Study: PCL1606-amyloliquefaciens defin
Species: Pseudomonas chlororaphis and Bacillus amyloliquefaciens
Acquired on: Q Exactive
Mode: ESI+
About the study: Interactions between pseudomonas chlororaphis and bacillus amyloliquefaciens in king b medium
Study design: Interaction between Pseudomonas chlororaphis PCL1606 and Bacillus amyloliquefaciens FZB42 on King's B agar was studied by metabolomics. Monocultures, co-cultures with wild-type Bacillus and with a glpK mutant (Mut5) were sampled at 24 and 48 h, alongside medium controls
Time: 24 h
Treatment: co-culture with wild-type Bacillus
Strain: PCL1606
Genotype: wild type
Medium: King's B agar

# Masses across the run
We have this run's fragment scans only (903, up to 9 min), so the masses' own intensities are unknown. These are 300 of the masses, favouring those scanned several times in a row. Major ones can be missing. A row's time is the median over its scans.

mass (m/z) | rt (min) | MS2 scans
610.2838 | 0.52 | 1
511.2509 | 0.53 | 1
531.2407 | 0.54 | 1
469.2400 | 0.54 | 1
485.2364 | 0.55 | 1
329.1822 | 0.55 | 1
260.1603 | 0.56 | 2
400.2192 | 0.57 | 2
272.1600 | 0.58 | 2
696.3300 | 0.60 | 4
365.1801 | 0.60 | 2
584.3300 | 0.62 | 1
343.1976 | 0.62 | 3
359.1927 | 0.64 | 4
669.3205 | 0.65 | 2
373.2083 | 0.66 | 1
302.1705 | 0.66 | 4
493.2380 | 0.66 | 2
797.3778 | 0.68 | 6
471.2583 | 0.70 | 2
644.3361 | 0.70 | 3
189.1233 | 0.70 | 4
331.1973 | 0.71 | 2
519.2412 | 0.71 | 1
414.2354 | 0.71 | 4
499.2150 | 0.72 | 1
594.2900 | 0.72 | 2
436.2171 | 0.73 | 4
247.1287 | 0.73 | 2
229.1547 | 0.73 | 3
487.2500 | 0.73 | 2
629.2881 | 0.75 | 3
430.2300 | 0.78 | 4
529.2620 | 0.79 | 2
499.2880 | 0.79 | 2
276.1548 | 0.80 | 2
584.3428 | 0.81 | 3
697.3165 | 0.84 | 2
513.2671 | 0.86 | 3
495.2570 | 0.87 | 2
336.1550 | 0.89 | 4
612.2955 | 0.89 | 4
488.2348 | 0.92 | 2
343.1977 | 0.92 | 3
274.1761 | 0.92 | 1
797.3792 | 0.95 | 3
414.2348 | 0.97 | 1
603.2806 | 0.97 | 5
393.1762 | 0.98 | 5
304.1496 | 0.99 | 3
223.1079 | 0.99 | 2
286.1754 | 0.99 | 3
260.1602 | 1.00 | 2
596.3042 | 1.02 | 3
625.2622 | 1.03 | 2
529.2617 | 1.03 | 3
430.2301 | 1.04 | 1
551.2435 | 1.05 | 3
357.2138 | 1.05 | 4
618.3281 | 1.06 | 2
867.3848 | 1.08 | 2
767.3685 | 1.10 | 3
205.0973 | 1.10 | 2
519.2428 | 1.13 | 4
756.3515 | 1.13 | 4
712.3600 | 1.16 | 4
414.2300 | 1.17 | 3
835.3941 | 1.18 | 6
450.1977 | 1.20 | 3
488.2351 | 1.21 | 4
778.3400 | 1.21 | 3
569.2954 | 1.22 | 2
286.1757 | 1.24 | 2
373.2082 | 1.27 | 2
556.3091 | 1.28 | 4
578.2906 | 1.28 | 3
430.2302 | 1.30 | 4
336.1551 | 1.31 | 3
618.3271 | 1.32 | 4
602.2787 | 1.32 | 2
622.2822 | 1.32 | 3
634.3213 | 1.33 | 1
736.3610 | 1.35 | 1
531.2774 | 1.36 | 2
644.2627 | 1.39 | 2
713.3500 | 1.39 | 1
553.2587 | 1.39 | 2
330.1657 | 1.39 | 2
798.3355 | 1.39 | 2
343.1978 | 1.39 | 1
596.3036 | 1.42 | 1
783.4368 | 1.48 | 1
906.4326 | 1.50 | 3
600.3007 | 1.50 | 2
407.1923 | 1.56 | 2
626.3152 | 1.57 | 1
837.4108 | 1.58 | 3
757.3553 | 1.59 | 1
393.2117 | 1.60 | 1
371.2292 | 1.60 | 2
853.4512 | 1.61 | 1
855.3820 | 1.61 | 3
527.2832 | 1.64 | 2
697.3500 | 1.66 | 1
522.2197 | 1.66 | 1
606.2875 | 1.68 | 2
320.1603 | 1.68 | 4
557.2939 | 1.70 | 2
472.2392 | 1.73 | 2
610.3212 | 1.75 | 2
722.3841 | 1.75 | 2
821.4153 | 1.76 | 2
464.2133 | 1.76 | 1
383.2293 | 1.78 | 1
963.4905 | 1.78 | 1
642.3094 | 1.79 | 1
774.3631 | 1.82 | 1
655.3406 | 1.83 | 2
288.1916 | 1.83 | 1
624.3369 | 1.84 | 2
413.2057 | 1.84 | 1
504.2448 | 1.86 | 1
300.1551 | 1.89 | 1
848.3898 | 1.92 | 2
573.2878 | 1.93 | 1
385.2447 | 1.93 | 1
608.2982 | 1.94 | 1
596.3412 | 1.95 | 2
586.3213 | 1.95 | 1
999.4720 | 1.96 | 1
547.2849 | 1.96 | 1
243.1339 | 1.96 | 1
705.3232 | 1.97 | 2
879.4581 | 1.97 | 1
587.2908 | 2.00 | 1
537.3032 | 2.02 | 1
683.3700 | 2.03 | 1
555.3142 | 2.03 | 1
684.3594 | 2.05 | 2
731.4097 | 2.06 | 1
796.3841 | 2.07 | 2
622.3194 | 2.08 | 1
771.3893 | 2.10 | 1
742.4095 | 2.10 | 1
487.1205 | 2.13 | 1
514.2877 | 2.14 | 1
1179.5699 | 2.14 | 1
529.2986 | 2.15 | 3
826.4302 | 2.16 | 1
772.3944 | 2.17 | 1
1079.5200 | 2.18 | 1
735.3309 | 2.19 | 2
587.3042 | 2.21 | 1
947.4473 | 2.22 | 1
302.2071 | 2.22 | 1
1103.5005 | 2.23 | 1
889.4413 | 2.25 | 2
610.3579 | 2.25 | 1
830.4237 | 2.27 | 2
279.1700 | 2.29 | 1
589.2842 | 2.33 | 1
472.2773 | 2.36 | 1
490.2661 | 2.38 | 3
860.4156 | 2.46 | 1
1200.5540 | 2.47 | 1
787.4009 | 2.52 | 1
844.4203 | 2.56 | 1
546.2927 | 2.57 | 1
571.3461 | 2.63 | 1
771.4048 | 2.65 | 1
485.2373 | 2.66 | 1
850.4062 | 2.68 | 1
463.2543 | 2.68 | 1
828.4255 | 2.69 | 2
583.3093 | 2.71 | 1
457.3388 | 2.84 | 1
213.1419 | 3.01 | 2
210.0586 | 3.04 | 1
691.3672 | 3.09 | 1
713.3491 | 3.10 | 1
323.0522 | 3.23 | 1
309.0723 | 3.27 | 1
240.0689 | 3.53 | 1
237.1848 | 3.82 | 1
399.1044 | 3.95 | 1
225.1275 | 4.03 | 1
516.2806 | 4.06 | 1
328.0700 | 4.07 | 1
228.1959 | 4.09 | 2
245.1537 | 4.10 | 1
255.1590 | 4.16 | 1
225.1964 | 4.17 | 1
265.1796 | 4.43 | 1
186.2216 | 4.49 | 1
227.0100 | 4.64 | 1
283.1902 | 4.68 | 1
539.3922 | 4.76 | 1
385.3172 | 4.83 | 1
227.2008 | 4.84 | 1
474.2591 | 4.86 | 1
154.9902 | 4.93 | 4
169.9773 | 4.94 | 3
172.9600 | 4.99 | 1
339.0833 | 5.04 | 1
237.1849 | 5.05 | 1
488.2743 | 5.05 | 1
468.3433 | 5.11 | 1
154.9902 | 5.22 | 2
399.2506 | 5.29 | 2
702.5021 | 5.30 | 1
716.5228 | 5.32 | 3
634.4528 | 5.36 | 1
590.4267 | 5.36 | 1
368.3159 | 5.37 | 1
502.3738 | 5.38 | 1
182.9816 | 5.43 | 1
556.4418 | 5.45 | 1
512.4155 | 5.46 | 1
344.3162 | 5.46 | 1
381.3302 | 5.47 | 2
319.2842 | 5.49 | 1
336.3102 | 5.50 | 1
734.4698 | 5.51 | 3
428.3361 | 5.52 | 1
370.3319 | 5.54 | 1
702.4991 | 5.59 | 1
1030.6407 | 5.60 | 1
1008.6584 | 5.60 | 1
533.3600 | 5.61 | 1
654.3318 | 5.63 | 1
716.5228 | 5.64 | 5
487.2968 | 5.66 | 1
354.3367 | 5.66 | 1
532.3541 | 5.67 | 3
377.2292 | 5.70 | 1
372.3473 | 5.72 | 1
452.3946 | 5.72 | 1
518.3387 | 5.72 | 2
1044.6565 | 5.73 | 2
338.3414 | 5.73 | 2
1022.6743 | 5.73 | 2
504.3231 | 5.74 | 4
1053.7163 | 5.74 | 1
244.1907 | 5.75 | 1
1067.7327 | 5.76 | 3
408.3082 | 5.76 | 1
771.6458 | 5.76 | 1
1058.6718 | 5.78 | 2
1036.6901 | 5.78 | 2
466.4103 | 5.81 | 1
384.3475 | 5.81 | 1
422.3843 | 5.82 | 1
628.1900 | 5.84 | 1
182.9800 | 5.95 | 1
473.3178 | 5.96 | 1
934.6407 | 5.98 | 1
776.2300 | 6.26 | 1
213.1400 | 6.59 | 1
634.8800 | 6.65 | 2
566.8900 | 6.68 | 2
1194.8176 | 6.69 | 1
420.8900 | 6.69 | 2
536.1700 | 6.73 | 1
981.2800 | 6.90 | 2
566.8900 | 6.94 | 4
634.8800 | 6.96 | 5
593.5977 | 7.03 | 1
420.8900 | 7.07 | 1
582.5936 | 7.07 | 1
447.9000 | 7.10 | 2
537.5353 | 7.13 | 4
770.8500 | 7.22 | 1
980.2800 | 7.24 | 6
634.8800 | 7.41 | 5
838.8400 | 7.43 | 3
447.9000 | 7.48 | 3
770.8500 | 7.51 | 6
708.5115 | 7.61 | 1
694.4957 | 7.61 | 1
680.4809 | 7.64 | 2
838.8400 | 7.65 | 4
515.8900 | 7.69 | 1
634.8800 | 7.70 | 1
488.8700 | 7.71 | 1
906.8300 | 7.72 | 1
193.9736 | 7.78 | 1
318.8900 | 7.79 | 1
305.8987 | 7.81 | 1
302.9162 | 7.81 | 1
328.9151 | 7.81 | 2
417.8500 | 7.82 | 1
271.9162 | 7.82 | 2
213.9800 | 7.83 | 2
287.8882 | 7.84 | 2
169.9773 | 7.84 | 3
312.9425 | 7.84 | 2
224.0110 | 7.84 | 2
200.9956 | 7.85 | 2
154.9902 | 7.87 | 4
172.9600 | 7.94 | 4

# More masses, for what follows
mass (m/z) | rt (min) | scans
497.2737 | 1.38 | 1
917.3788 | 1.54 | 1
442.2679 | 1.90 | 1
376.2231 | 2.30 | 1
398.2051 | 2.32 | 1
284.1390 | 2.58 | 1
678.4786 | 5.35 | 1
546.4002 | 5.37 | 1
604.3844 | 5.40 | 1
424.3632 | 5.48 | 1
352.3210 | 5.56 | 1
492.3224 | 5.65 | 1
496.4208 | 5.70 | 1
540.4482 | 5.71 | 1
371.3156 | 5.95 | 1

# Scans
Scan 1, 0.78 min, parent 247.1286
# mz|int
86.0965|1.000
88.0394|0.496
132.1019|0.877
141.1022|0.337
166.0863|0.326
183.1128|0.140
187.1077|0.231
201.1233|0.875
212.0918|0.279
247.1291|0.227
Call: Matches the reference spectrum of aspartylleucine. Formula C10H18N2O5, ion [M+H]+, structure CC(C)CC(NC(=O)C(N)CC(=O)O)C(=O)O. A positional isomer or stereoisomer could give the same spectrum. (Organic acids and derivatives > Carboxylic acids and derivatives).
Peak formulas, by exact mass: 247.1291 precursor; 212.0918 C10H14NO4+ loss of H2O + NH3; 201.1233 C9H17N2O3+ loss of CH2O2; 187.1077 C8H15N2O3+ loss of C2H4O2; 183.1128 C9H15N2O2+ loss of CH2O2 + H2O; 166.0863 C9H12NO2+; 141.1022 C7H13N2O+; 132.1019 C6H14NO2+; 88.0394 C3H6NO2+; 86.0965 C5H12N+

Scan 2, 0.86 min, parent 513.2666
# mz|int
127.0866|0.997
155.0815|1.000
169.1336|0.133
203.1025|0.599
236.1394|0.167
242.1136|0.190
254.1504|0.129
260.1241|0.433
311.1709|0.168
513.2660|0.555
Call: Likely CC(C)C(NC(=O)C1CCCN1C(=O)CN)C(=O)NCC(=O)N1CCCC1C(=O)NC(CO)C(=O)O or a close isomer (C22H36N6O8, [M+H]+). Estimated probability 0.72. Likely class: Polypeptides.
Peak formulas, by exact mass: 513.2660 precursor; 260.1241 C10H18N3O5+; 254.1504 C12H20N3O3+; 242.1136 C10H16N3O4+; 236.1394 C12H18N3O2+; 203.1025 C8H15N2O4+; 169.1336 C9H17N2O+; 155.0815 C7H11N2O2+; 127.0866 C6H11N2O+

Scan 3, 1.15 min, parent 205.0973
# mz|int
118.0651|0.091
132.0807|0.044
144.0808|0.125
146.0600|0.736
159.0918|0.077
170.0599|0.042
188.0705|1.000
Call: Level 2: Tryptophan | C11H12N2O2 | [M+H]+ | c1cccc2c(CC(N)C(=O)O)c[nH]c12 Ambiguous: O=C(O)CNCc1c[nH]c2ccccc12 fits too. Compound class: Organoheterocyclic compounds > Indoles and derivatives.
Peak formulas, by exact mass: 188.0705 C11H10NO2+ loss of NH3; 170.0599 C11H8NO+ loss of H2O + NH3; 159.0918 C10H11N2+ loss of CH2O2; 146.0600 C9H8NO+ loss of C2H5NO; 144.0808 C10H10N+ loss of CH3NO2; 132.0807 C9H10N+ loss of C2H3NO2; 118.0651 C8H8N+ loss of C3H5NO2

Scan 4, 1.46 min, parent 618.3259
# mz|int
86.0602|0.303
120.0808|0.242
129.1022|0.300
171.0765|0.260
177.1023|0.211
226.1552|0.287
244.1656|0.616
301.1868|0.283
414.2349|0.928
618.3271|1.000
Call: Likely NCCCCC(NC(=O)C1CCCN1C(=O)CNC(=O)C1CC(O)CN1C(=O)C(Cc1ccccc1)NC(=O)CN)C(=O)O or a close isomer (C29H43N7O8, [M+H]+). Estimated probability 0.75. Likely class: Carboxylic acids and derivatives.
Peak formulas, by exact mass: 618.3271 precursor; 414.2349 C18H32N5O6+; 301.1868 C13H25N4O4+; 244.1656 C11H22N3O3+; 226.1552 C11H20N3O2+; 177.1023 C10H13N2O+; 171.0765 C7H11N2O3+; 129.1022 C6H13N2O+; 120.0808 C8H10N+; 86.0602 C4H8NO+

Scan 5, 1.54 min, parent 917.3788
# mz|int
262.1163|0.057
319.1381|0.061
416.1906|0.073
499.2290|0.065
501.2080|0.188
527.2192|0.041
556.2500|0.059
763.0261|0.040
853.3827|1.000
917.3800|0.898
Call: Tentatively CSCCC(NC(=O)C1CCCN1C(=O)CNC(=O)C1CC(O)CN1C(=O)C1CCCN1C(=O)CNC(=O)C1CC(O)CN1C(=O)C1CCCN1C(=O)CN)C(=O)NCC(=O)O or a related isomer (C38H58N10O13S, [M+Na]+). Another ion of the same compound would help confirm this. Estimated probability 0.51.

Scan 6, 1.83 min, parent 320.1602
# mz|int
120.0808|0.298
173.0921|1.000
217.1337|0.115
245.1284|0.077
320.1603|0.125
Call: Likely Phe-Pro-Gly, NC(Cc1ccccc1)C(=O)N1CCCC1C(=O)NCC(=O)O or a close isomer (C16H21N3O4, [M+H]+). Estimated probability 0.81. Likely class: Carboxylic acids and derivatives.
Peak formulas, by exact mass: 320.1603 precursor; 245.1284 C14H17N2O2+ loss of C2H5NO2; 217.1337 C13H17N2O+; 173.0921 C7H13N2O3+; 120.0808 C8H10N+

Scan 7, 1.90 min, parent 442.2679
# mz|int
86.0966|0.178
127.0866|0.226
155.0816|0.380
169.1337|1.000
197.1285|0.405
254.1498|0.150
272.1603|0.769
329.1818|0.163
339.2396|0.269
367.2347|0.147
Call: Tentatively CCC(C)C(N)C(=O)N1CCCC1C(=O)NCC(=O)NC(C(=O)NCC(=O)O)C(C)C or a related isomer (C20H35N5O6, [M+H]+). Estimated probability 0.51. Likely class: Polypeptides.
Peak formulas, by exact mass: 367.2347 C18H31N4O4+ loss of C2H5NO2; 339.2396 C17H31N4O3+; 329.1818 C14H25N4O5+; 272.1603 C12H22N3O4+; 254.1498 C12H20N3O3+; 197.1285 C10H17N2O2+; 169.1337 C9H17N2O+; 155.0816 C7H11N2O2+; 127.0866 C6H11N2O+; 86.0966 C5H12N+

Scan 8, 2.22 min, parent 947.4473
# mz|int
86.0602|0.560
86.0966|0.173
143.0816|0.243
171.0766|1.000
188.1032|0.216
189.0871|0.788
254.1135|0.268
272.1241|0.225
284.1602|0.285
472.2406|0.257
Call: Tentatively CC(C)CC(NC(=O)CNC(=O)C1CC(O)CN1C(=O)C(NC(=O)CNC(=O)C1CC(O)CN1C(=O)C(Cc1ccccc1)NC(=O)CN)C(C)O)C(=O)N1CC(O)CC1C(=O)NCC(=O)O or a related isomer (C42H62N10O15, [M+H]+). Estimated probability 0.56. Likely class: Carboxylic acids and derivatives.
Peak formulas, by exact mass: 284.1602 C13H22N3O4+; 272.1241 C11H18N3O5+; 254.1135 C11H16N3O4+; 189.0871 C7H13N2O4+; 188.1032 C7H14N3O3+; 171.0766 C7H11N2O3+; 143.0816 C6H11N2O2+; 86.0966 C5H12N+; 86.0602 C4H8NO+

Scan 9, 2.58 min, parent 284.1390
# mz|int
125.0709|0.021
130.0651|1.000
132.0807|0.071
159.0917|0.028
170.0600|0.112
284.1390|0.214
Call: Neutral formula C16H17N3O2 ([M+H]+); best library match cyclo(L-Trp-L-Pro), SMILES O=C1NC(Cc2c[nH]c3ccccc23)C(=O)N2CCCC12. Compound class: Carboxylic acids and derivatives.
Peak formulas, by exact mass: 284.1390 precursor; 170.0600 C11H8NO+; 159.0917 C10H11N2+ tryptophan immonium; 132.0807 C9H10N+; 130.0651 C9H8N+ indolylmethyl (quinolinium); 125.0709 C6H9N2O+

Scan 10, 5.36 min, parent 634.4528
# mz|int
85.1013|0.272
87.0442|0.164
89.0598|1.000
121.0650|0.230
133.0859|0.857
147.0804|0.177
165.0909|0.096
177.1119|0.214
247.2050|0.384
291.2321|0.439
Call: Tentative: Nonoxynol-9 (C33H60O10, [M+NH4]+), CCCCCCCCCc1ccc(OCCOCCOCCOCCOCCOCCOCCOCCOCCO)cc1, or a close isomer. Class: Phenol ethers.
Peak formulas, by exact mass: 291.2321 C19H31O2+; 247.2050 C17H27O+; 177.1119 C8H17O4+; 165.0909 C10H13O2+; 147.0804 C10H11O+; 133.0859 C6H13O3+; 121.0650 C8H9O+; 89.0598 C4H9O2+; 87.0442 C4H7O2+; 85.1013 C6H13+

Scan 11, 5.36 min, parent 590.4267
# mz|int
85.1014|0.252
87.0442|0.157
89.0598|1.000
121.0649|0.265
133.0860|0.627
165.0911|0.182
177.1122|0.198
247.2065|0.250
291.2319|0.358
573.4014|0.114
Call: Tentatively CCCCCCCCCc1ccc(OCCOCCOCCOCCOCCOCCOCCOCCO)cc1 or a related isomer (C31H56O9, [M+NH4]+). Estimated probability 0.52. Likely class: Phenol ethers.
Possible structures for C31H56O9 [M+NH4]+ (probability): CCCCCCCCCc1ccc(OCCOCCOCCOCCOCCOCCOCCOCCO)cc1: 0.30; CCCCCCC(C)(C)c1ccc(OCCOCCOCCOCCOCCOCCOCCOCCO)cc1: 0.20; something else: 0.50
Peak formulas, by exact mass: 573.4014 C31H57O9+ loss of NH3; 291.2319 C19H31O2+; 247.2065 C17H27O+; 165.0911 C10H13O2+; 121.0649 C8H9O+; 87.0442 C4H7O2+; 85.1014 C6H13+

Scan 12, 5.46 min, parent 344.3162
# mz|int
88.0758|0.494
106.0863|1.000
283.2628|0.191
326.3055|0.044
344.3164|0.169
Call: Likely N,N-bis(2-hydroxyethyl)hexadecanamide, CCCCCCCCCCCCCCCC(=O)N(CCO)CCO or a close isomer (C20H41NO3, [M+H]+). Estimated probability 0.78. Likely class: Fatty Acyls.
Peak formulas, by exact mass: 344.3164 precursor; 326.3055 C20H40NO2+ loss of H2O; 283.2628 C18H35O2+ loss of C2H7NO; 106.0863 C4H12NO2+; 88.0758 C4H10NO+

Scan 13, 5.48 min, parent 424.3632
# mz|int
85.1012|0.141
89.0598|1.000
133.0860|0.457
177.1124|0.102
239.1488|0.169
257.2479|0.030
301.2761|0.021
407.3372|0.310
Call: Likely Laureth-5, CCCCCCCCCCCCOCCOCCOCCOCCOCCO or a close isomer (C22H46O6, [M+NH4]+). Estimated probability 0.82. Likely class: Organooxygen compounds.
Peak formulas, by exact mass: 407.3372 C22H47O6+ loss of NH3; 239.1488 C10H23O6+; 85.1012 C6H13+

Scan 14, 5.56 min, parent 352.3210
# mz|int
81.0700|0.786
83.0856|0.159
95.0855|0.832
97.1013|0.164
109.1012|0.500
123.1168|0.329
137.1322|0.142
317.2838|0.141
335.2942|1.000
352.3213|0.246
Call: Tentatively the lipid FA 22:3 (C22H38O2, [M+NH4]+). Estimated probability 0.55.
Peak formulas, by exact mass: 352.3213 precursor; 335.2942 C22H39O2+ loss of NH3; 317.2838 C22H37O+ loss of H2O + NH3; 137.1322 C10H17+; 123.1168 C9H15+; 109.1012 C8H13+; 97.1013 C7H13+; 95.0855 C7H11+; 83.0856 C6H11+; 81.0700 C6H9+

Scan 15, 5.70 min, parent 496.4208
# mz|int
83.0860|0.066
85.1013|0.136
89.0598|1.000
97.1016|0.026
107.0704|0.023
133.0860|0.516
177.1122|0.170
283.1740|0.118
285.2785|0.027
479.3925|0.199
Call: Tentatively 3,6,9,12,15,18-Hexaoxadotriacontan-1-ol, CCCCCCCCCCCCCCOCCOCCOCCOCCOCCOCCO or a related isomer (C26H54O7, [M+NH4]+). Estimated probability 0.57. Likely class: Organooxygen compounds.
Peak formulas, by exact mass: 85.1013 C6H13+; 83.0860 C6H11+

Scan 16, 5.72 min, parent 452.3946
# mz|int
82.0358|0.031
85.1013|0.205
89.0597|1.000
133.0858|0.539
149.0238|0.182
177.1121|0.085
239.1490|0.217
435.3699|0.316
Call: Tentatively CCCCCCCCCCCCCCOCCOCCOCCOCCOCCO or a related isomer (C24H50O6, [M+NH4]+). Estimated probability 0.54. Likely class: Organooxygen compounds.
Peak formulas, by exact mass: 239.1490 C10H23O6+; 85.1013 C6H13+

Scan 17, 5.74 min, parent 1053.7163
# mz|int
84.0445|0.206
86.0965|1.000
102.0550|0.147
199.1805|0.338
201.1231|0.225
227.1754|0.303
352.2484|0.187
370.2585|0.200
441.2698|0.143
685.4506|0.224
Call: Tentatively CCCCCCCCCCCCC1CC(=O)NC(CCC(=O)O)C(=O)NC(CC(C)C)C(=O)NC(CC(C)C)C(=O)NC(C(C)C)C(=O)NC(CC(=O)O)C(=O)NC(CC(C)C)C(=O)NC(CC(C)C)C(=O)O1 or a related isomer (C53H93N7O13, [M+NH4]+). Estimated probability 0.52. Likely class: Peptidomimetics.
Possible structures for C53H93N7O13 [M+NH4]+ (probability): CCCCCCCCCCCCC1CC(=O)NC(CCC(=O)O)C(=O)NC(CC(C)C)C(=O)NC(CC(C)C)C(=O)NC(C(C)C)C(=O)NC(CC(=O)O)C(=O)NC(CC(C)C)C(=O)NC(CC(C)C)C(=O)O1: 0.06; Surfactin C, CC(C)CCCCCCCCCC1CC(O)=NC(CCC(=O)O)C(O)=NC(CC(C)C)C(O)=NC(CC(C)C)C(O)=NC(C(C)C)C(O)=NC(CC(=O)O)C(O)=NC(CC(C)C)C(O)=NC(CC(C)C)C(=O)O1: 0.06; something else: 0.88
Peak formulas, by exact mass: 370.2585 C20H36NO5+; 352.2484 C20H34NO4+; 227.1754 C12H23N2O2+; 201.1231 C9H17N2O3+; 199.1805 C11H23N2O+; 102.0550 C4H8NO2+; 86.0965 C5H12N+; 84.0445 C4H6NO+

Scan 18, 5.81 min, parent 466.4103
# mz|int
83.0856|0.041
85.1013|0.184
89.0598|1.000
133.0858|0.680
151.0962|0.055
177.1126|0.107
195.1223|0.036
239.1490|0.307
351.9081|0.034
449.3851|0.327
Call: Tentatively CCCCCCCCCCCCCCCOCCOCCOCCOCCOCCO or a related isomer (C25H52O6, [M+NH4]+). Estimated probability 0.53. Likely class: Organooxygen compounds.
Peak formulas, by exact mass: 449.3851 C25H53O6+ loss of NH3; 239.1490 C10H23O6+; 151.0962 C6H15O4+; 85.1013 C6H13+; 83.0856 C6H11+

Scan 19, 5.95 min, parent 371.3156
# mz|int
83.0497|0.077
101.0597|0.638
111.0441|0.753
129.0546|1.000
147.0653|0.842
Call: Di(2-ethylhexyl) adipate, C22H42O4, [M+H]+, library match (level 2). SMILES CCCCC(CC)COC(=O)CCCCC(=O)OCC(CC)CCCC. Class: Fatty Acyls.
Peak formulas, by exact mass: 147.0653 C6H11O4+; 129.0546 C6H9O3+; 111.0441 C6H7O2+; 101.0597 C5H9O2+; 83.0497 C5H7O+

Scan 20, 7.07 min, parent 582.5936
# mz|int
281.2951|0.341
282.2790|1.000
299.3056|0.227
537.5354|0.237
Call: Tentatively N-[2-(hexadecanoylamino)ethyl]octadecanamide, CCCCCCCCCCCCCCCCCC(=O)NCCNC(=O)CCCCCCCCCCCCCCC or a related isomer (C36H72N2O2, [M+NH4]+). Estimated probability 0.65.
Peak formulas, by exact mass: 537.5354 C34H69N2O2+ loss of C2H7N; 299.3056 C18H39N2O+; 282.2790 C18H36NO+; 281.2951 C18H37N2+

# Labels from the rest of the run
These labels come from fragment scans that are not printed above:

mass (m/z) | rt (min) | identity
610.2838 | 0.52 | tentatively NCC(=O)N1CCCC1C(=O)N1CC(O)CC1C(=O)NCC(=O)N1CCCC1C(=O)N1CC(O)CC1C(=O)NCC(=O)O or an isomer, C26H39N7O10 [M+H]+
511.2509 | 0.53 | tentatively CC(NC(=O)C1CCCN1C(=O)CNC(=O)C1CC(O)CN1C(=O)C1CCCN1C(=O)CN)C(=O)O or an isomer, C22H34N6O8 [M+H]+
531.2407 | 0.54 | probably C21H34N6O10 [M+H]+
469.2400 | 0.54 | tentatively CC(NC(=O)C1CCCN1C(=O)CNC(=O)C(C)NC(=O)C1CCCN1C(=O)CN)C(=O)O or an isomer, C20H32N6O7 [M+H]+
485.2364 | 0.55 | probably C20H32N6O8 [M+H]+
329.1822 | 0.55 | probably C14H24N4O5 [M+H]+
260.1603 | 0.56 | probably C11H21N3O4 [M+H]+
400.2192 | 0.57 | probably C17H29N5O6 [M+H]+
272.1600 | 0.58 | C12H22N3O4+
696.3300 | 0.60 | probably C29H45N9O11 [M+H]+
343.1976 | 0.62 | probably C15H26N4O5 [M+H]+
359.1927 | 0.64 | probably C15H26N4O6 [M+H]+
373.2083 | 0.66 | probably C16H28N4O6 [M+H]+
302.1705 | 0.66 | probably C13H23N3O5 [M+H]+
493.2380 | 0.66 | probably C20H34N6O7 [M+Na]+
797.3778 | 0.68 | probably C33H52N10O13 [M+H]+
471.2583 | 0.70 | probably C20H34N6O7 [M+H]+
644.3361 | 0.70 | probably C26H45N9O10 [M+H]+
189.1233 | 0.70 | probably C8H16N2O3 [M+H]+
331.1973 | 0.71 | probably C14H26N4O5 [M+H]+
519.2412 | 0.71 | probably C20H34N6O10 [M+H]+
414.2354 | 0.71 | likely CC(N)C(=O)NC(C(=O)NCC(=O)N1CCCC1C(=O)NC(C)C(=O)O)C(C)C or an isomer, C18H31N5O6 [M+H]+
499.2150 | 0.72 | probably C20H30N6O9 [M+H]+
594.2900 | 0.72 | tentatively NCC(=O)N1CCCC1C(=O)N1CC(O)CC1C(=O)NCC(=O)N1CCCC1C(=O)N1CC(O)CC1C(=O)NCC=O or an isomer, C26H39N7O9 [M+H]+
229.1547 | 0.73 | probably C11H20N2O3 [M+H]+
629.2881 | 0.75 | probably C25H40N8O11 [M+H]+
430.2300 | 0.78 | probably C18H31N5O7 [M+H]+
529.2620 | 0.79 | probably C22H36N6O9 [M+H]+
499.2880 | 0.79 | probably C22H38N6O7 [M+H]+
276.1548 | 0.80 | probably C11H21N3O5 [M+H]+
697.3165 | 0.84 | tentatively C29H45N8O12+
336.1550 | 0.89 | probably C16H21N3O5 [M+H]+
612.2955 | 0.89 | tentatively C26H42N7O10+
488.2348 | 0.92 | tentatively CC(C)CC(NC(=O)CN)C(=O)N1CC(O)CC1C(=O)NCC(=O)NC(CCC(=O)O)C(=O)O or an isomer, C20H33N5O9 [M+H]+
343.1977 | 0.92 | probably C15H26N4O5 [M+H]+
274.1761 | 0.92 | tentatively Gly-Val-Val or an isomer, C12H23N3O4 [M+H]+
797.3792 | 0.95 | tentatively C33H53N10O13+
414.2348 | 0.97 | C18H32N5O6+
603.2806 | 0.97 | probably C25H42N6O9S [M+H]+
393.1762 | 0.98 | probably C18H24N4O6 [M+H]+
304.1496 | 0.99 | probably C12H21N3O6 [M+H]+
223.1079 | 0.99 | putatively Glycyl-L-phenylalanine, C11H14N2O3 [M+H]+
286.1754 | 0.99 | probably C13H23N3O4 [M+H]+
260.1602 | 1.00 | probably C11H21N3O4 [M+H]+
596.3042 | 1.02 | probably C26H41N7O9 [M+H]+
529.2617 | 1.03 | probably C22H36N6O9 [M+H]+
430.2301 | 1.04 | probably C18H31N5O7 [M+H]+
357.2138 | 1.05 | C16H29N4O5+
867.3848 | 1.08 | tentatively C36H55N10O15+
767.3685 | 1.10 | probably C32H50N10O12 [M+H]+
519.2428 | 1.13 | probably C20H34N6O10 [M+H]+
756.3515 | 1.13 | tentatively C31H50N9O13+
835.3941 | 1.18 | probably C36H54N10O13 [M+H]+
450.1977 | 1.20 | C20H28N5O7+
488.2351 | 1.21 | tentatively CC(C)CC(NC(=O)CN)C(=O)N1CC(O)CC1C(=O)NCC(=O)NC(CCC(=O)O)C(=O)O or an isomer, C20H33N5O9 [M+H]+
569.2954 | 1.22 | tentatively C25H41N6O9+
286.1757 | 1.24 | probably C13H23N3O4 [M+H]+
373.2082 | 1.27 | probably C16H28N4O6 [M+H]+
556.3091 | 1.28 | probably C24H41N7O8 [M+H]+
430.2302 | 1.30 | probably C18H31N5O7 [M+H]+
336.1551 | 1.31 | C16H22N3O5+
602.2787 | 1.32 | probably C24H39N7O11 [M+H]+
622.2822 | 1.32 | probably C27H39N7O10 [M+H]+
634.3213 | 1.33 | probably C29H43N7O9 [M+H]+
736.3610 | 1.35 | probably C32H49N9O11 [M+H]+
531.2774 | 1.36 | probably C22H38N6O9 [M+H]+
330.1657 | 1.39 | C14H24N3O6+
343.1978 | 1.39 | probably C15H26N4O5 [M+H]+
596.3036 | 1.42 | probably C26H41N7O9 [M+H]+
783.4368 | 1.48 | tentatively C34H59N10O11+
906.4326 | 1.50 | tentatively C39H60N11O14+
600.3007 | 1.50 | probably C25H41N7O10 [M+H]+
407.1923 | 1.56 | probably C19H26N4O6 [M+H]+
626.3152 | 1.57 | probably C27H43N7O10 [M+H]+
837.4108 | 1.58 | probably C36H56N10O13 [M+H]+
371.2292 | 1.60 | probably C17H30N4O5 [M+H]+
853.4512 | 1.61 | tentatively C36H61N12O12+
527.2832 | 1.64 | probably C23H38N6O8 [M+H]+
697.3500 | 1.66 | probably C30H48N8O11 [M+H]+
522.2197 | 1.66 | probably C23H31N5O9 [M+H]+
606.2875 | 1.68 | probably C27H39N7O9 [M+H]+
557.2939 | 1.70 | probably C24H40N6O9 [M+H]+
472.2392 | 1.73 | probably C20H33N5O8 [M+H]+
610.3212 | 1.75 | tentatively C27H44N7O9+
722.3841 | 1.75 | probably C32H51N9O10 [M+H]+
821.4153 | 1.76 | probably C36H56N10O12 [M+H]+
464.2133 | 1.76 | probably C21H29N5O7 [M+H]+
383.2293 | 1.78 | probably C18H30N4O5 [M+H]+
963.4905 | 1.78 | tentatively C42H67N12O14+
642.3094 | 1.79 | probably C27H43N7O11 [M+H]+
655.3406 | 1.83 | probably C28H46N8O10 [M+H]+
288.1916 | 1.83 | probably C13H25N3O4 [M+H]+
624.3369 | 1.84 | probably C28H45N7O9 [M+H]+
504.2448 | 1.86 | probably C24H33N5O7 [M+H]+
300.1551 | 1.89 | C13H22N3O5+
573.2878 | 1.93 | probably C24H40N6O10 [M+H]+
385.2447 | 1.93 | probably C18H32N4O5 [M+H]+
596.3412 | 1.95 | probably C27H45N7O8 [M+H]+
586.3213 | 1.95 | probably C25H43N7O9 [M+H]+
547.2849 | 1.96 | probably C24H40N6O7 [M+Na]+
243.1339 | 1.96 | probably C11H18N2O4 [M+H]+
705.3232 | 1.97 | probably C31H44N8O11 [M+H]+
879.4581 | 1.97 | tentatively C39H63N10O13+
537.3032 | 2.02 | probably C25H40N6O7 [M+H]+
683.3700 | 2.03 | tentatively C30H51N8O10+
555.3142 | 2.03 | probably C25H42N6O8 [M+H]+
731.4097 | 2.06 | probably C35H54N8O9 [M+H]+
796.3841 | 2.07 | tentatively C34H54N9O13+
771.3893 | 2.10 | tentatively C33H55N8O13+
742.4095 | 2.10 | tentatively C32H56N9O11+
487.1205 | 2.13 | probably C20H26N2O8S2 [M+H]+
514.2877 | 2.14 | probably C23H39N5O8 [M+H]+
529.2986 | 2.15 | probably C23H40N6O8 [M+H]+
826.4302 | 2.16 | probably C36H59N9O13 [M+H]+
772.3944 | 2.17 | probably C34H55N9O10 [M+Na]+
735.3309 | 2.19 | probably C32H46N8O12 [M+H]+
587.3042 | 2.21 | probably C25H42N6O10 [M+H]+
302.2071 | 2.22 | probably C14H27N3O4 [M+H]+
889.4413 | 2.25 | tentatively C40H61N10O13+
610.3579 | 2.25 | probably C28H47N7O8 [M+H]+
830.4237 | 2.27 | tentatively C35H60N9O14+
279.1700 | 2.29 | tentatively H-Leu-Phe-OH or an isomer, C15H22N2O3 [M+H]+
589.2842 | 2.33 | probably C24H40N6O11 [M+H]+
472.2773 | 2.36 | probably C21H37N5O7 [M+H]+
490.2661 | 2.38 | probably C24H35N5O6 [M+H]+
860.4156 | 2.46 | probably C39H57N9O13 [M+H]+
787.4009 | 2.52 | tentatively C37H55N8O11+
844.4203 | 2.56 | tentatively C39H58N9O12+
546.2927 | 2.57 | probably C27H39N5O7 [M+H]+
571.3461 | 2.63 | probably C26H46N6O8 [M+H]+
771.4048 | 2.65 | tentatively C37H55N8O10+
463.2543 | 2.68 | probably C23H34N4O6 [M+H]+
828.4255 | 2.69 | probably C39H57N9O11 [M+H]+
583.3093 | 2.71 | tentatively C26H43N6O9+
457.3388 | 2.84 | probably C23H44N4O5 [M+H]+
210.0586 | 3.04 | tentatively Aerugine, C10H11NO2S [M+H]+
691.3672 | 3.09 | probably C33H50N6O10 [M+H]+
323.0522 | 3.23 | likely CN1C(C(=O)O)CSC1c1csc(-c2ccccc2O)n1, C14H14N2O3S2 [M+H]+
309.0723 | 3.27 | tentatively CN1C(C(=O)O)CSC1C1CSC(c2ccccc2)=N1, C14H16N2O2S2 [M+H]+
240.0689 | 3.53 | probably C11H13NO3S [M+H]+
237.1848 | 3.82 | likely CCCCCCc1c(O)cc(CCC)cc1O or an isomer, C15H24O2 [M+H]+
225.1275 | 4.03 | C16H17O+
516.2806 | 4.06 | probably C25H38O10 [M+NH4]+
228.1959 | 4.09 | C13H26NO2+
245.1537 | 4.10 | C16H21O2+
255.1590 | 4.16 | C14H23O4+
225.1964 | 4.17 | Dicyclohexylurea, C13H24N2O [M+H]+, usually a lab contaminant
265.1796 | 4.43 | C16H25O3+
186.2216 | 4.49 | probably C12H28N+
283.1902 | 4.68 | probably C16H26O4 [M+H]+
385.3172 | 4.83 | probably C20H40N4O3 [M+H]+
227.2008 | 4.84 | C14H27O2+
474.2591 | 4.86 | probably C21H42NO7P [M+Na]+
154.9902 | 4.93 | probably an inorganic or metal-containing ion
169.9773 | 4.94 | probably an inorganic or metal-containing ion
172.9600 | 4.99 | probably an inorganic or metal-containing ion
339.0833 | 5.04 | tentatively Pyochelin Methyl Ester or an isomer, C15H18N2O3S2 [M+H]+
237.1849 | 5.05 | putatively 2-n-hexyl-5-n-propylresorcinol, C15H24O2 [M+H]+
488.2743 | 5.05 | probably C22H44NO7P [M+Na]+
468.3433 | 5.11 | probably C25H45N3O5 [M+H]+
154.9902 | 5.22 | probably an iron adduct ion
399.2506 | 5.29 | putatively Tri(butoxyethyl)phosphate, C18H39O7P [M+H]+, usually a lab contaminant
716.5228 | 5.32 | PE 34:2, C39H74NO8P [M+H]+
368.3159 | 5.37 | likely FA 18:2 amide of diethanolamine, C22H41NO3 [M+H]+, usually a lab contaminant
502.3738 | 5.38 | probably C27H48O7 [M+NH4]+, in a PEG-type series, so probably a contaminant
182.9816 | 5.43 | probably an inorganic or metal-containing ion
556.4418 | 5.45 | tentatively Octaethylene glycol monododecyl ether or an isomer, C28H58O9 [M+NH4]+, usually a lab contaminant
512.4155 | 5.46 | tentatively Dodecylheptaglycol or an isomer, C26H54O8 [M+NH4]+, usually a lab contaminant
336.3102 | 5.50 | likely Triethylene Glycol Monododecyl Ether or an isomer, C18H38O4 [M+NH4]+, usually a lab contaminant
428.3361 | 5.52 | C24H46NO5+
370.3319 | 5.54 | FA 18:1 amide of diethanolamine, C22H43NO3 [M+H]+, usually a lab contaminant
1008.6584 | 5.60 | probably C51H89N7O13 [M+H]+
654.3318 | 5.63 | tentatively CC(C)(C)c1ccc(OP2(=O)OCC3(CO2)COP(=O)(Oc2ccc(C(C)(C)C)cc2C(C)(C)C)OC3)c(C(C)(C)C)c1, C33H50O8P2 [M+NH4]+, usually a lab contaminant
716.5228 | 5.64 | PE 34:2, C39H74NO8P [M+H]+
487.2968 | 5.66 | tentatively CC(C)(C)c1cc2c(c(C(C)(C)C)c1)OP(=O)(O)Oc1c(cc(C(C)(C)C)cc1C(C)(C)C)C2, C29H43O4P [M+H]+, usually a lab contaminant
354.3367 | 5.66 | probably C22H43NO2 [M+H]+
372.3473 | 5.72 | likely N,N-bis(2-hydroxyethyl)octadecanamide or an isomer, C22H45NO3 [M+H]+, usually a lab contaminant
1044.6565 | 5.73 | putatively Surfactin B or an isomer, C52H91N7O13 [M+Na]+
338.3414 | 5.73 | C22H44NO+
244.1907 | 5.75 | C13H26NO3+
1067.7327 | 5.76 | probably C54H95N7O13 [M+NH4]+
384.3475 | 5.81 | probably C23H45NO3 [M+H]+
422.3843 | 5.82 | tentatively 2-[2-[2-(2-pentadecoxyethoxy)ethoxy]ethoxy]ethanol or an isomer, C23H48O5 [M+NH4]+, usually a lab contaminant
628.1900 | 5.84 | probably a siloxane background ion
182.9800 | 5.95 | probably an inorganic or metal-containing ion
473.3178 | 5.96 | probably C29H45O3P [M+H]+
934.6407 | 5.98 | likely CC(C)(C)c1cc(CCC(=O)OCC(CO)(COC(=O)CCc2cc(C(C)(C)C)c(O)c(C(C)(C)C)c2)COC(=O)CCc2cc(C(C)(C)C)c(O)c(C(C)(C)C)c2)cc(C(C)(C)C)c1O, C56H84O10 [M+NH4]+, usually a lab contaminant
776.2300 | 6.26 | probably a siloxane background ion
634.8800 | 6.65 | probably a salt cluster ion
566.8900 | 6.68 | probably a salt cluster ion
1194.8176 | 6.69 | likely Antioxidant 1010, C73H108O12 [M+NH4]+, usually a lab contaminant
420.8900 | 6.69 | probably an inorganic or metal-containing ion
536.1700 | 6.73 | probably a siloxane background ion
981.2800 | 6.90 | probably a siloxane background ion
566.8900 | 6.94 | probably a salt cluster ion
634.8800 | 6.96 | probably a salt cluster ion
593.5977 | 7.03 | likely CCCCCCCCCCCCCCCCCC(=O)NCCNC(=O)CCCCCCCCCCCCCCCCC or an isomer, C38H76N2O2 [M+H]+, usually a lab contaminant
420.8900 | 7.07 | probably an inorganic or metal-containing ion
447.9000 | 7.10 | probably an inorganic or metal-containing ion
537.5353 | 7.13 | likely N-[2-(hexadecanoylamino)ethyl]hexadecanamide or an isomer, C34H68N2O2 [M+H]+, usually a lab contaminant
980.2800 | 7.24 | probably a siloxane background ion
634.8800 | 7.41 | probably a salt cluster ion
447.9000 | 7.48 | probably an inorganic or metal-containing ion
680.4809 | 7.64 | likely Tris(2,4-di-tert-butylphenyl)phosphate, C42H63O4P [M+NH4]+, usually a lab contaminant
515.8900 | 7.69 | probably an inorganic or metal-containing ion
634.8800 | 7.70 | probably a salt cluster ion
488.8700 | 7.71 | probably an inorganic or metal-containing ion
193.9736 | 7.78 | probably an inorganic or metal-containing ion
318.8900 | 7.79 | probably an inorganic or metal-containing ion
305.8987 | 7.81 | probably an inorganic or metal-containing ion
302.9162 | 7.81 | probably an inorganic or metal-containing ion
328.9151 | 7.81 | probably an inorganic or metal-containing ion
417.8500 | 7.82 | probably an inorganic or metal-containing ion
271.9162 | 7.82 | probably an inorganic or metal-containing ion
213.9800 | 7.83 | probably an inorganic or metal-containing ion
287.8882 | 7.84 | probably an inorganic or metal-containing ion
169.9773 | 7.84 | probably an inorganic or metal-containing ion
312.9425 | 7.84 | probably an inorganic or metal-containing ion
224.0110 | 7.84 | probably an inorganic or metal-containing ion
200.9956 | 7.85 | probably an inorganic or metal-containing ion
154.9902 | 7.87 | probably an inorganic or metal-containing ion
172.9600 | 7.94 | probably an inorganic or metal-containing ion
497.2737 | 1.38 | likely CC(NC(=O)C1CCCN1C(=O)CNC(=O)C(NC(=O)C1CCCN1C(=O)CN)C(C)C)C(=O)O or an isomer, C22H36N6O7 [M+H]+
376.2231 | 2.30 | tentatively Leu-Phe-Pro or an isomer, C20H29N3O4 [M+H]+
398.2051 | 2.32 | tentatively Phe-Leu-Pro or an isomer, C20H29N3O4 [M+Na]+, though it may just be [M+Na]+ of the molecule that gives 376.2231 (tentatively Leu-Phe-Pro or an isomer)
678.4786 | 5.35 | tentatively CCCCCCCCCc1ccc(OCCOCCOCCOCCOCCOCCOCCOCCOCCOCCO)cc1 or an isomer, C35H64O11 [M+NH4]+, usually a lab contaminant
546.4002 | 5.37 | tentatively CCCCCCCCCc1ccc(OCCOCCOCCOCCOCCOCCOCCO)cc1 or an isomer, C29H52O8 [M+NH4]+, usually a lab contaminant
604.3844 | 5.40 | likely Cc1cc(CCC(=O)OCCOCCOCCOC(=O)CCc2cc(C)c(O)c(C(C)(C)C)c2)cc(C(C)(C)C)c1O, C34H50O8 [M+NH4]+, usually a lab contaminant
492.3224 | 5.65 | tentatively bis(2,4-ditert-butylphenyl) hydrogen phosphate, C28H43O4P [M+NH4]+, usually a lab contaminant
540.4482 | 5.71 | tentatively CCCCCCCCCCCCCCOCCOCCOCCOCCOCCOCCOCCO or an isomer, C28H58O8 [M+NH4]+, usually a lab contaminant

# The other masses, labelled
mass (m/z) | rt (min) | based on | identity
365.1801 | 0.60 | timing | probably [M+Na]+ of the molecule that gives 343.1976 (C15H26N4O5)
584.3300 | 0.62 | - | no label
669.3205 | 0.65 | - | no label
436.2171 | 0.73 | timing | probably [M+Na]+ of the molecule that gives 414.2354 (C18H31N5O6)
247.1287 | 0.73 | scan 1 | putatively aspartylleucine or an isomer, C10H18N2O5 [M+H]+
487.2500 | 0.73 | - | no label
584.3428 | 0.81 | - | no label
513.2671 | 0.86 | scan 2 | likely CC(C)C(NC(=O)C1CCCN1C(=O)CN)C(=O)NCC(=O)N1CCCC1C(=O)NC(CO)C(=O)O or an isomer, C22H36N6O8 [M+H]+
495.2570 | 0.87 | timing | probably [M+H-H2O]+ of the molecule that gives 513.2671 (C22H36N6O8)
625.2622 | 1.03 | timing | probably [M+Na]+ of the molecule that gives 603.2806 (C25H42N6O9S)
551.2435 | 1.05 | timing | probably [M+Na]+ of the molecule that gives 529.2617 (C22H36N6O9)
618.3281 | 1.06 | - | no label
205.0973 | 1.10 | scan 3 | putatively Tryptophan or an isomer, C11H12N2O2 [M+H]+
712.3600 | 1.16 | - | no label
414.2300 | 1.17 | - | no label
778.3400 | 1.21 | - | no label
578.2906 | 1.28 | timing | probably [M+Na]+ of the molecule that gives 556.3091 (C24H41N7O8)
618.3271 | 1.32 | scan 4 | likely NCCCCC(NC(=O)C1CCCN1C(=O)CNC(=O)C1CC(O)CN1C(=O)C(Cc1ccccc1)NC(=O)CN)C(=O)O or an isomer, C29H43N7O8 [M+H]+
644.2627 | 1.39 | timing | probably [M+Na]+ of the molecule that gives 622.2822 (C27H39N7O10)
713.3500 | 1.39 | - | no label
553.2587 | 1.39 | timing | probably [M+Na]+ of the molecule that gives 531.2774 (C22H38N6O9)
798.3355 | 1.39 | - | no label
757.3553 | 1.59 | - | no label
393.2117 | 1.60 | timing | probably [M+Na]+ of the molecule that gives 371.2292 (C17H30N4O5)
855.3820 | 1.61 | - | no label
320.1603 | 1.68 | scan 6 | likely Phe-Pro-Gly or an isomer, C16H21N3O4 [M+H]+
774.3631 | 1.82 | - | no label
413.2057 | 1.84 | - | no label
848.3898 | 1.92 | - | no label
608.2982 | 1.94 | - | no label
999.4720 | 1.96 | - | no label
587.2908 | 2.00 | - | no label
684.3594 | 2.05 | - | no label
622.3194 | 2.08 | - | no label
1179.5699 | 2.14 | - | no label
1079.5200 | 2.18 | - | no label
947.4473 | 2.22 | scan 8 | tentatively CC(C)CC(NC(=O)CNC(=O)C1CC(O)CN1C(=O)C(NC(=O)CNC(=O)C1CC(O)CN1C(=O)C(Cc1ccccc1)NC(=O)CN)C(C)O)C(=O)N1CC(O)CC1C(=O)NCC(=O)O or an isomer, C42H62N10O15 [M+H]+
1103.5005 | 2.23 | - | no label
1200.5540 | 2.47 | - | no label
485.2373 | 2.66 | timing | probably [M+Na]+ of the molecule that gives 463.2543 (C23H34N4O6)
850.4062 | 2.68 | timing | probably [M+Na]+ of the molecule that gives 828.4255 (C39H57N9O11)
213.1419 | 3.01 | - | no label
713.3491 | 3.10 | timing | probably [M+Na]+ of the molecule that gives 691.3672 (C33H50N6O10)
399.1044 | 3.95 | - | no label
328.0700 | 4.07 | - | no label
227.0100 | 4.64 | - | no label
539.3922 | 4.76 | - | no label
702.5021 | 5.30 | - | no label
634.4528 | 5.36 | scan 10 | tentatively Nonoxynol-9 or an isomer, C33H60O10 [M+NH4]+, usually a lab contaminant
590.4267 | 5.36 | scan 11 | tentatively CCCCCCCCCc1ccc(OCCOCCOCCOCCOCCOCCOCCOCCO)cc1 or an isomer, C31H56O9 [M+NH4]+, usually a lab contaminant
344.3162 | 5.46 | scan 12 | likely N,N-bis(2-hydroxyethyl)hexadecanamide or an isomer, C20H41NO3 [M+H]+, usually a lab contaminant
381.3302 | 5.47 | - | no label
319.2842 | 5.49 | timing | probably [M+H]+ of the molecule that gives 336.3102 (likely Triethylene Glycol Monododecyl Ether or an isomer), usually a lab contaminant
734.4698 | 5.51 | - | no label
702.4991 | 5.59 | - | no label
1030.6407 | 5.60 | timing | probably [M+Na]+ of the molecule that gives 1008.6584 (C51H89N7O13)
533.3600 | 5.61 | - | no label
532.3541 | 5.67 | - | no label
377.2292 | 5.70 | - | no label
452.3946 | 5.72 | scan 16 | tentatively CCCCCCCCCCCCCCOCCOCCOCCOCCOCCO or an isomer, C24H50O6 [M+NH4]+, usually a lab contaminant
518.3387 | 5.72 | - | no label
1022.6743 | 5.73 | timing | probably [M+H]+ of the molecule that gives 1044.6565 (putatively Surfactin B or an isomer)
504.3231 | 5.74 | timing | probably [M+NH4]+ of the molecule that gives 487.2968 (C29H43O4P), usually a lab contaminant
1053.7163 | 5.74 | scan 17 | tentatively CCCCCCCCCCCCC1CC(=O)NC(CCC(=O)O)C(=O)NC(CC(C)C)C(=O)NC(CC(C)C)C(=O)NC(C(C)C)C(=O)NC(CC(=O)O)C(=O)NC(CC(C)C)C(=O)NC(CC(C)C)C(=O)O1 or an isomer, C53H93N7O13 [M+NH4]+
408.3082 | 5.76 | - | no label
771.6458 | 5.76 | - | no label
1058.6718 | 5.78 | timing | probably [M+Na]+ of the molecule that gives 1053.7163 (C53H93N7O13)
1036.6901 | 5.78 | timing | probably [M+H]+ of the molecule that gives 1053.7163 (C53H93N7O13)
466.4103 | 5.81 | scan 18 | tentatively CCCCCCCCCCCCCCCOCCOCCOCCOCCOCCO or an isomer, C25H52O6 [M+NH4]+, usually a lab contaminant
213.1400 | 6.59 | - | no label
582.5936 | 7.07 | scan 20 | tentatively N-[2-(hexadecanoylamino)ethyl]octadecanamide or an isomer, C36H72N2O2 [M+NH4]+, usually a lab contaminant
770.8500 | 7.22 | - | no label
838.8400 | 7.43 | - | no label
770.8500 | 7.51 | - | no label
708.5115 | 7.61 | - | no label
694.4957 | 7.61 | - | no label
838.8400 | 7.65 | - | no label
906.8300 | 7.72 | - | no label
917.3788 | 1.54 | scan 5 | tentatively CSCCC(NC(=O)C1CCCN1C(=O)CNC(=O)C1CC(O)CN1C(=O)C1CCCN1C(=O)CNC(=O)C1CC(O)CN1C(=O)C1CCCN1C(=O)CN)C(=O)NCC(=O)O or an isomer, C38H58N10O13S [M+Na]+
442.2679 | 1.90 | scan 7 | tentatively CCC(C)C(N)C(=O)N1CCCC1C(=O)NCC(=O)NC(C(=O)NCC(=O)O)C(C)C or an isomer, C20H35N5O6 [M+H]+
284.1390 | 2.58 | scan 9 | putatively cyclo(L-Trp-L-Pro), C16H17N3O2 [M+H]+
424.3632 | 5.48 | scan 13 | likely Laureth-5 or an isomer, C22H46O6 [M+NH4]+, usually a lab contaminant
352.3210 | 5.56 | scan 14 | tentatively FA 22:3, C22H38O2 [M+NH4]+
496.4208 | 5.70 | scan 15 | tentatively 3,6,9,12,15,18-Hexaoxadotriacontan-1-ol or an isomer, C26H54O7 [M+NH4]+, usually a lab contaminant
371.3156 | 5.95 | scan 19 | putatively Di(2-ethylhexyl) adipate, C22H42O4 [M+H]+, usually a lab contaminant

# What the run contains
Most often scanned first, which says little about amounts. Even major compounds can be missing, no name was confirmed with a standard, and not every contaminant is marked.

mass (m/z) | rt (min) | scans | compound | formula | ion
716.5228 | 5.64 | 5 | PE 34:2 | C39H74NO8P | [M+H]+
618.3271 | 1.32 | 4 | likely NCCCCC(NC(=O)C1CCCN1C(=O)CNC(=O)C1CC(O)CN1C(=O)C(Cc1ccccc1)NC(=O)CN)C(=O)O or an isomer | C29H43N7O8 | [M+H]+
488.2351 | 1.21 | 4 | tentatively CC(C)CC(NC(=O)CN)C(=O)N1CC(O)CC1C(=O)NCC(=O)NC(CCC(=O)O)C(=O)O or an isomer | C20H33N5O9 | [M+H]+
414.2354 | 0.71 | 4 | likely CC(N)C(=O)NC(C(=O)NCC(=O)N1CCCC1C(=O)NC(C)C(=O)O)C(C)C or an isomer | C18H31N5O6 | [M+H]+
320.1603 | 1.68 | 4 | likely Phe-Pro-Gly or an isomer | C16H21N3O4 | [M+H]+
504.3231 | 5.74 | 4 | tentatively CC(C)(C)c1cc2c(c(C(C)(C)C)c1)OP(=O)(O)Oc1c(cc(C(C)(C)C)cc1C(C)(C)C)C2, usually a lab contaminant | C29H43O4P | probably [M+NH4]+
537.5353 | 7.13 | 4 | likely N-[2-(hexadecanoylamino)ethyl]hexadecanamide or an isomer, usually a lab contaminant | C34H68N2O2 | [M+H]+
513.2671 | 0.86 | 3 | likely CC(C)C(NC(=O)C1CCCN1C(=O)CN)C(=O)NCC(=O)N1CCCC1C(=O)NC(CO)C(=O)O or an isomer | C22H36N6O8 | [M+H]+
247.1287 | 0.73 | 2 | putatively aspartylleucine or an isomer | C10H18N2O5 | [M+H]+
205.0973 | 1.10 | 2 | putatively Tryptophan or an isomer | C11H12N2O2 | [M+H]+
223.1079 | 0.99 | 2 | putatively Glycyl-L-phenylalanine | C11H14N2O3 | [M+H]+
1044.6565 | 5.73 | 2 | putatively Surfactin B or an isomer | C52H91N7O13 | [M+Na]+
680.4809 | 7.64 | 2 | likely Tris(2,4-di-tert-butylphenyl)phosphate, usually a lab contaminant | C42H63O4P | [M+NH4]+
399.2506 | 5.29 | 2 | putatively Tri(butoxyethyl)phosphate, usually a lab contaminant | C18H39O7P | [M+H]+
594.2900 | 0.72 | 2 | tentatively NCC(=O)N1CCCC1C(=O)N1CC(O)CC1C(=O)NCC(=O)N1CCCC1C(=O)N1CC(O)CC1C(=O)NCC=O or an isomer | C26H39N7O9 | [M+H]+
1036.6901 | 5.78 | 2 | tentatively CCCCCCCCCCCCC1CC(=O)NC(CCC(=O)O)C(=O)NC(CC(C)C)C(=O)NC(CC(C)C)C(=O)NC(C(C)C)C(=O)NC(CC(=O)O)C(=O)NC(CC(C)C)C(=O)NC(CC(C)C)C(=O)O1 or an isomer | C53H93N7O13 | probably [M+H]+
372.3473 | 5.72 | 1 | likely N,N-bis(2-hydroxyethyl)octadecanamide or an isomer, usually a lab contaminant | C22H45NO3 | [M+H]+
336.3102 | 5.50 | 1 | likely Triethylene Glycol Monododecyl Ether or an isomer, usually a lab contaminant | C18H38O4 | [M+NH4]+
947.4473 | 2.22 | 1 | tentatively CC(C)CC(NC(=O)CNC(=O)C1CC(O)CN1C(=O)C(NC(=O)CNC(=O)C1CC(O)CN1C(=O)C(Cc1ccccc1)NC(=O)CN)C(C)O)C(=O)N1CC(O)CC1C(=O)NCC(=O)O or an isomer | C42H62N10O15 | [M+H]+
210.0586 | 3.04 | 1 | tentatively Aerugine | C10H11NO2S | [M+H]+
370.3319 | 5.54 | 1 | FA 18:1 amide of diethanolamine, usually a lab contaminant | C22H43NO3 | [M+H]+
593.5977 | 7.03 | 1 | likely CCCCCCCCCCCCCCCCCC(=O)NCCNC(=O)CCCCCCCCCCCCCCCCC or an isomer, usually a lab contaminant | C38H76N2O2 | [M+H]+
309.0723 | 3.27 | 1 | tentatively CN1C(C(=O)O)CSC1C1CSC(c2ccccc2)=N1 | C14H16N2O2S2 | [M+H]+
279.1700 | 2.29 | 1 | tentatively H-Leu-Phe-OH or an isomer | C15H22N2O3 | [M+H]+
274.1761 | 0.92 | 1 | tentatively Gly-Val-Val or an isomer | C12H23N3O4 | [M+H]+
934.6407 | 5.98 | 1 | likely CC(C)(C)c1cc(CCC(=O)OCC(CO)(COC(=O)CCc2cc(C(C)(C)C)c(O)c(C(C)(C)C)c2)COC(=O)CCc2cc(C(C)(C)C)c(O)c(C(C)(C)C)c2)cc(C(C)(C)C)c1O, usually a lab contaminant | C56H84O10 | [M+NH4]+
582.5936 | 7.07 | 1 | tentatively N-[2-(hexadecanoylamino)ethyl]octadecanamide or an isomer, usually a lab contaminant | C36H72N2O2 | [M+NH4]+
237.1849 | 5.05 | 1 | putatively 2-n-hexyl-5-n-propylresorcinol | C15H24O2 | [M+H]+
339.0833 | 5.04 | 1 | tentatively Pyochelin Methyl Ester or an isomer | C15H18N2O3S2 | [M+H]+
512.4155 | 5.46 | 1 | tentatively Dodecylheptaglycol or an isomer, usually a lab contaminant | C26H54O8 | [M+NH4]+
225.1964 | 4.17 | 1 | Dicyclohexylurea, usually a lab contaminant | C13H24N2O | [M+H]+
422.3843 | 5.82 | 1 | tentatively 2-[2-[2-(2-pentadecoxyethoxy)ethoxy]ethoxy]ethanol or an isomer, usually a lab contaminant | C23H48O5 | [M+NH4]+
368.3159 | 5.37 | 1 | likely FA 18:2 amide of diethanolamine, usually a lab contaminant | C22H41NO3 | [M+H]+
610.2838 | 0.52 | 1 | tentatively NCC(=O)N1CCCC1C(=O)N1CC(O)CC1C(=O)NCC(=O)N1CCCC1C(=O)N1CC(O)CC1C(=O)NCC(=O)O or an isomer | C26H39N7O10 | [M+H]+
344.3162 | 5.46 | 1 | likely N,N-bis(2-hydroxyethyl)hexadecanamide or an isomer, usually a lab contaminant | C20H41NO3 | [M+H]+
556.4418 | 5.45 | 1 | tentatively Octaethylene glycol monododecyl ether or an isomer, usually a lab contaminant | C28H58O9 | [M+NH4]+
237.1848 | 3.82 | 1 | likely CCCCCCc1c(O)cc(CCC)cc1O or an isomer | C15H24O2 | [M+H]+
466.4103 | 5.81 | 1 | tentatively CCCCCCCCCCCCCCCOCCOCCOCCOCCOCCO or an isomer, usually a lab contaminant | C25H52O6 | [M+NH4]+
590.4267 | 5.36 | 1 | tentatively CCCCCCCCCc1ccc(OCCOCCOCCOCCOCCOCCOCCOCCO)cc1 or an isomer, usually a lab contaminant | C31H56O9 | [M+NH4]+
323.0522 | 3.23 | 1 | likely CN1C(C(=O)O)CSC1c1csc(-c2ccccc2O)n1 | C14H14N2O3S2 | [M+H]+
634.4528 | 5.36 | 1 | tentatively Nonoxynol-9 or an isomer, usually a lab contaminant | C33H60O10 | [M+NH4]+
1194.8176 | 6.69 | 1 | likely Antioxidant 1010, usually a lab contaminant | C73H108O12 | [M+NH4]+
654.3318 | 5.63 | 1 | tentatively CC(C)(C)c1ccc(OP2(=O)OCC3(CO2)COP(=O)(Oc2ccc(C(C)(C)C)cc2C(C)(C)C)OC3)c(C(C)(C)C)c1, usually a lab contaminant | C33H50O8P2 | [M+NH4]+
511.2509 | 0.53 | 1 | tentatively CC(NC(=O)C1CCCN1C(=O)CNC(=O)C1CC(O)CN1C(=O)C1CCCN1C(=O)CN)C(=O)O or an isomer | C22H34N6O8 | [M+H]+
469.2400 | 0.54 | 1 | tentatively CC(NC(=O)C1CCCN1C(=O)CNC(=O)C(C)NC(=O)C1CCCN1C(=O)CN)C(=O)O or an isomer | C20H32N6O7 | [M+H]+
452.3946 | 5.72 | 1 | tentatively CCCCCCCCCCCCCCOCCOCCOCCOCCOCCO or an isomer, usually a lab contaminant | C24H50O6 | [M+NH4]+
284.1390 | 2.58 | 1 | putatively cyclo(L-Trp-L-Pro) | C16H17N3O2 | [M+H]+
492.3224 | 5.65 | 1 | tentatively bis(2,4-ditert-butylphenyl) hydrogen phosphate, usually a lab contaminant | C28H43O4P | [M+NH4]+
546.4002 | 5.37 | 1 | tentatively CCCCCCCCCc1ccc(OCCOCCOCCOCCOCCOCCOCCO)cc1 or an isomer, usually a lab contaminant | C29H52O8 | [M+NH4]+
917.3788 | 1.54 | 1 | tentatively CSCCC(NC(=O)C1CCCN1C(=O)CNC(=O)C1CC(O)CN1C(=O)C1CCCN1C(=O)CNC(=O)C1CC(O)CN1C(=O)C1CCCN1C(=O)CN)C(=O)NCC(=O)O or an isomer | C38H58N10O13S | [M+Na]+
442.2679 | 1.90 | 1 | tentatively CCC(C)C(N)C(=O)N1CCCC1C(=O)NCC(=O)NC(C(=O)NCC(=O)O)C(C)C or an isomer | C20H35N5O6 | [M+H]+
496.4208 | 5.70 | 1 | tentatively 3,6,9,12,15,18-Hexaoxadotriacontan-1-ol or an isomer, usually a lab contaminant | C26H54O7 | [M+NH4]+
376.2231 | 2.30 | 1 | tentatively Leu-Phe-Pro or an isomer | C20H29N3O4 | [M+H]+
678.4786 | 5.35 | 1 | tentatively CCCCCCCCCc1ccc(OCCOCCOCCOCCOCCOCCOCCOCCOCCOCCO)cc1 or an isomer, usually a lab contaminant | C35H64O11 | [M+NH4]+
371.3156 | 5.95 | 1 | putatively Di(2-ethylhexyl) adipate, usually a lab contaminant | C22H42O4 | [M+H]+
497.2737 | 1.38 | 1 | likely CC(NC(=O)C1CCCN1C(=O)CNC(=O)C(NC(=O)C1CCCN1C(=O)CN)C(C)C)C(=O)O or an isomer | C22H36N6O7 | [M+H]+
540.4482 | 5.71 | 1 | tentatively CCCCCCCCCCCCCCOCCOCCOCCOCCOCCOCCOCCO or an isomer, usually a lab contaminant | C28H58O8 | [M+NH4]+
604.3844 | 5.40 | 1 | likely Cc1cc(CCC(=O)OCCOCCOCCOC(=O)CCc2cc(C)c(O)c(C(C)(C)C)c2)cc(C(C)(C)C)c1O, usually a lab contaminant | C34H50O8 | [M+NH4]+
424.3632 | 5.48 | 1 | likely Laureth-5 or an isomer, usually a lab contaminant | C22H46O6 | [M+NH4]+
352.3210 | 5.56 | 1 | tentatively FA 22:3 | C22H38O2 | [M+NH4]+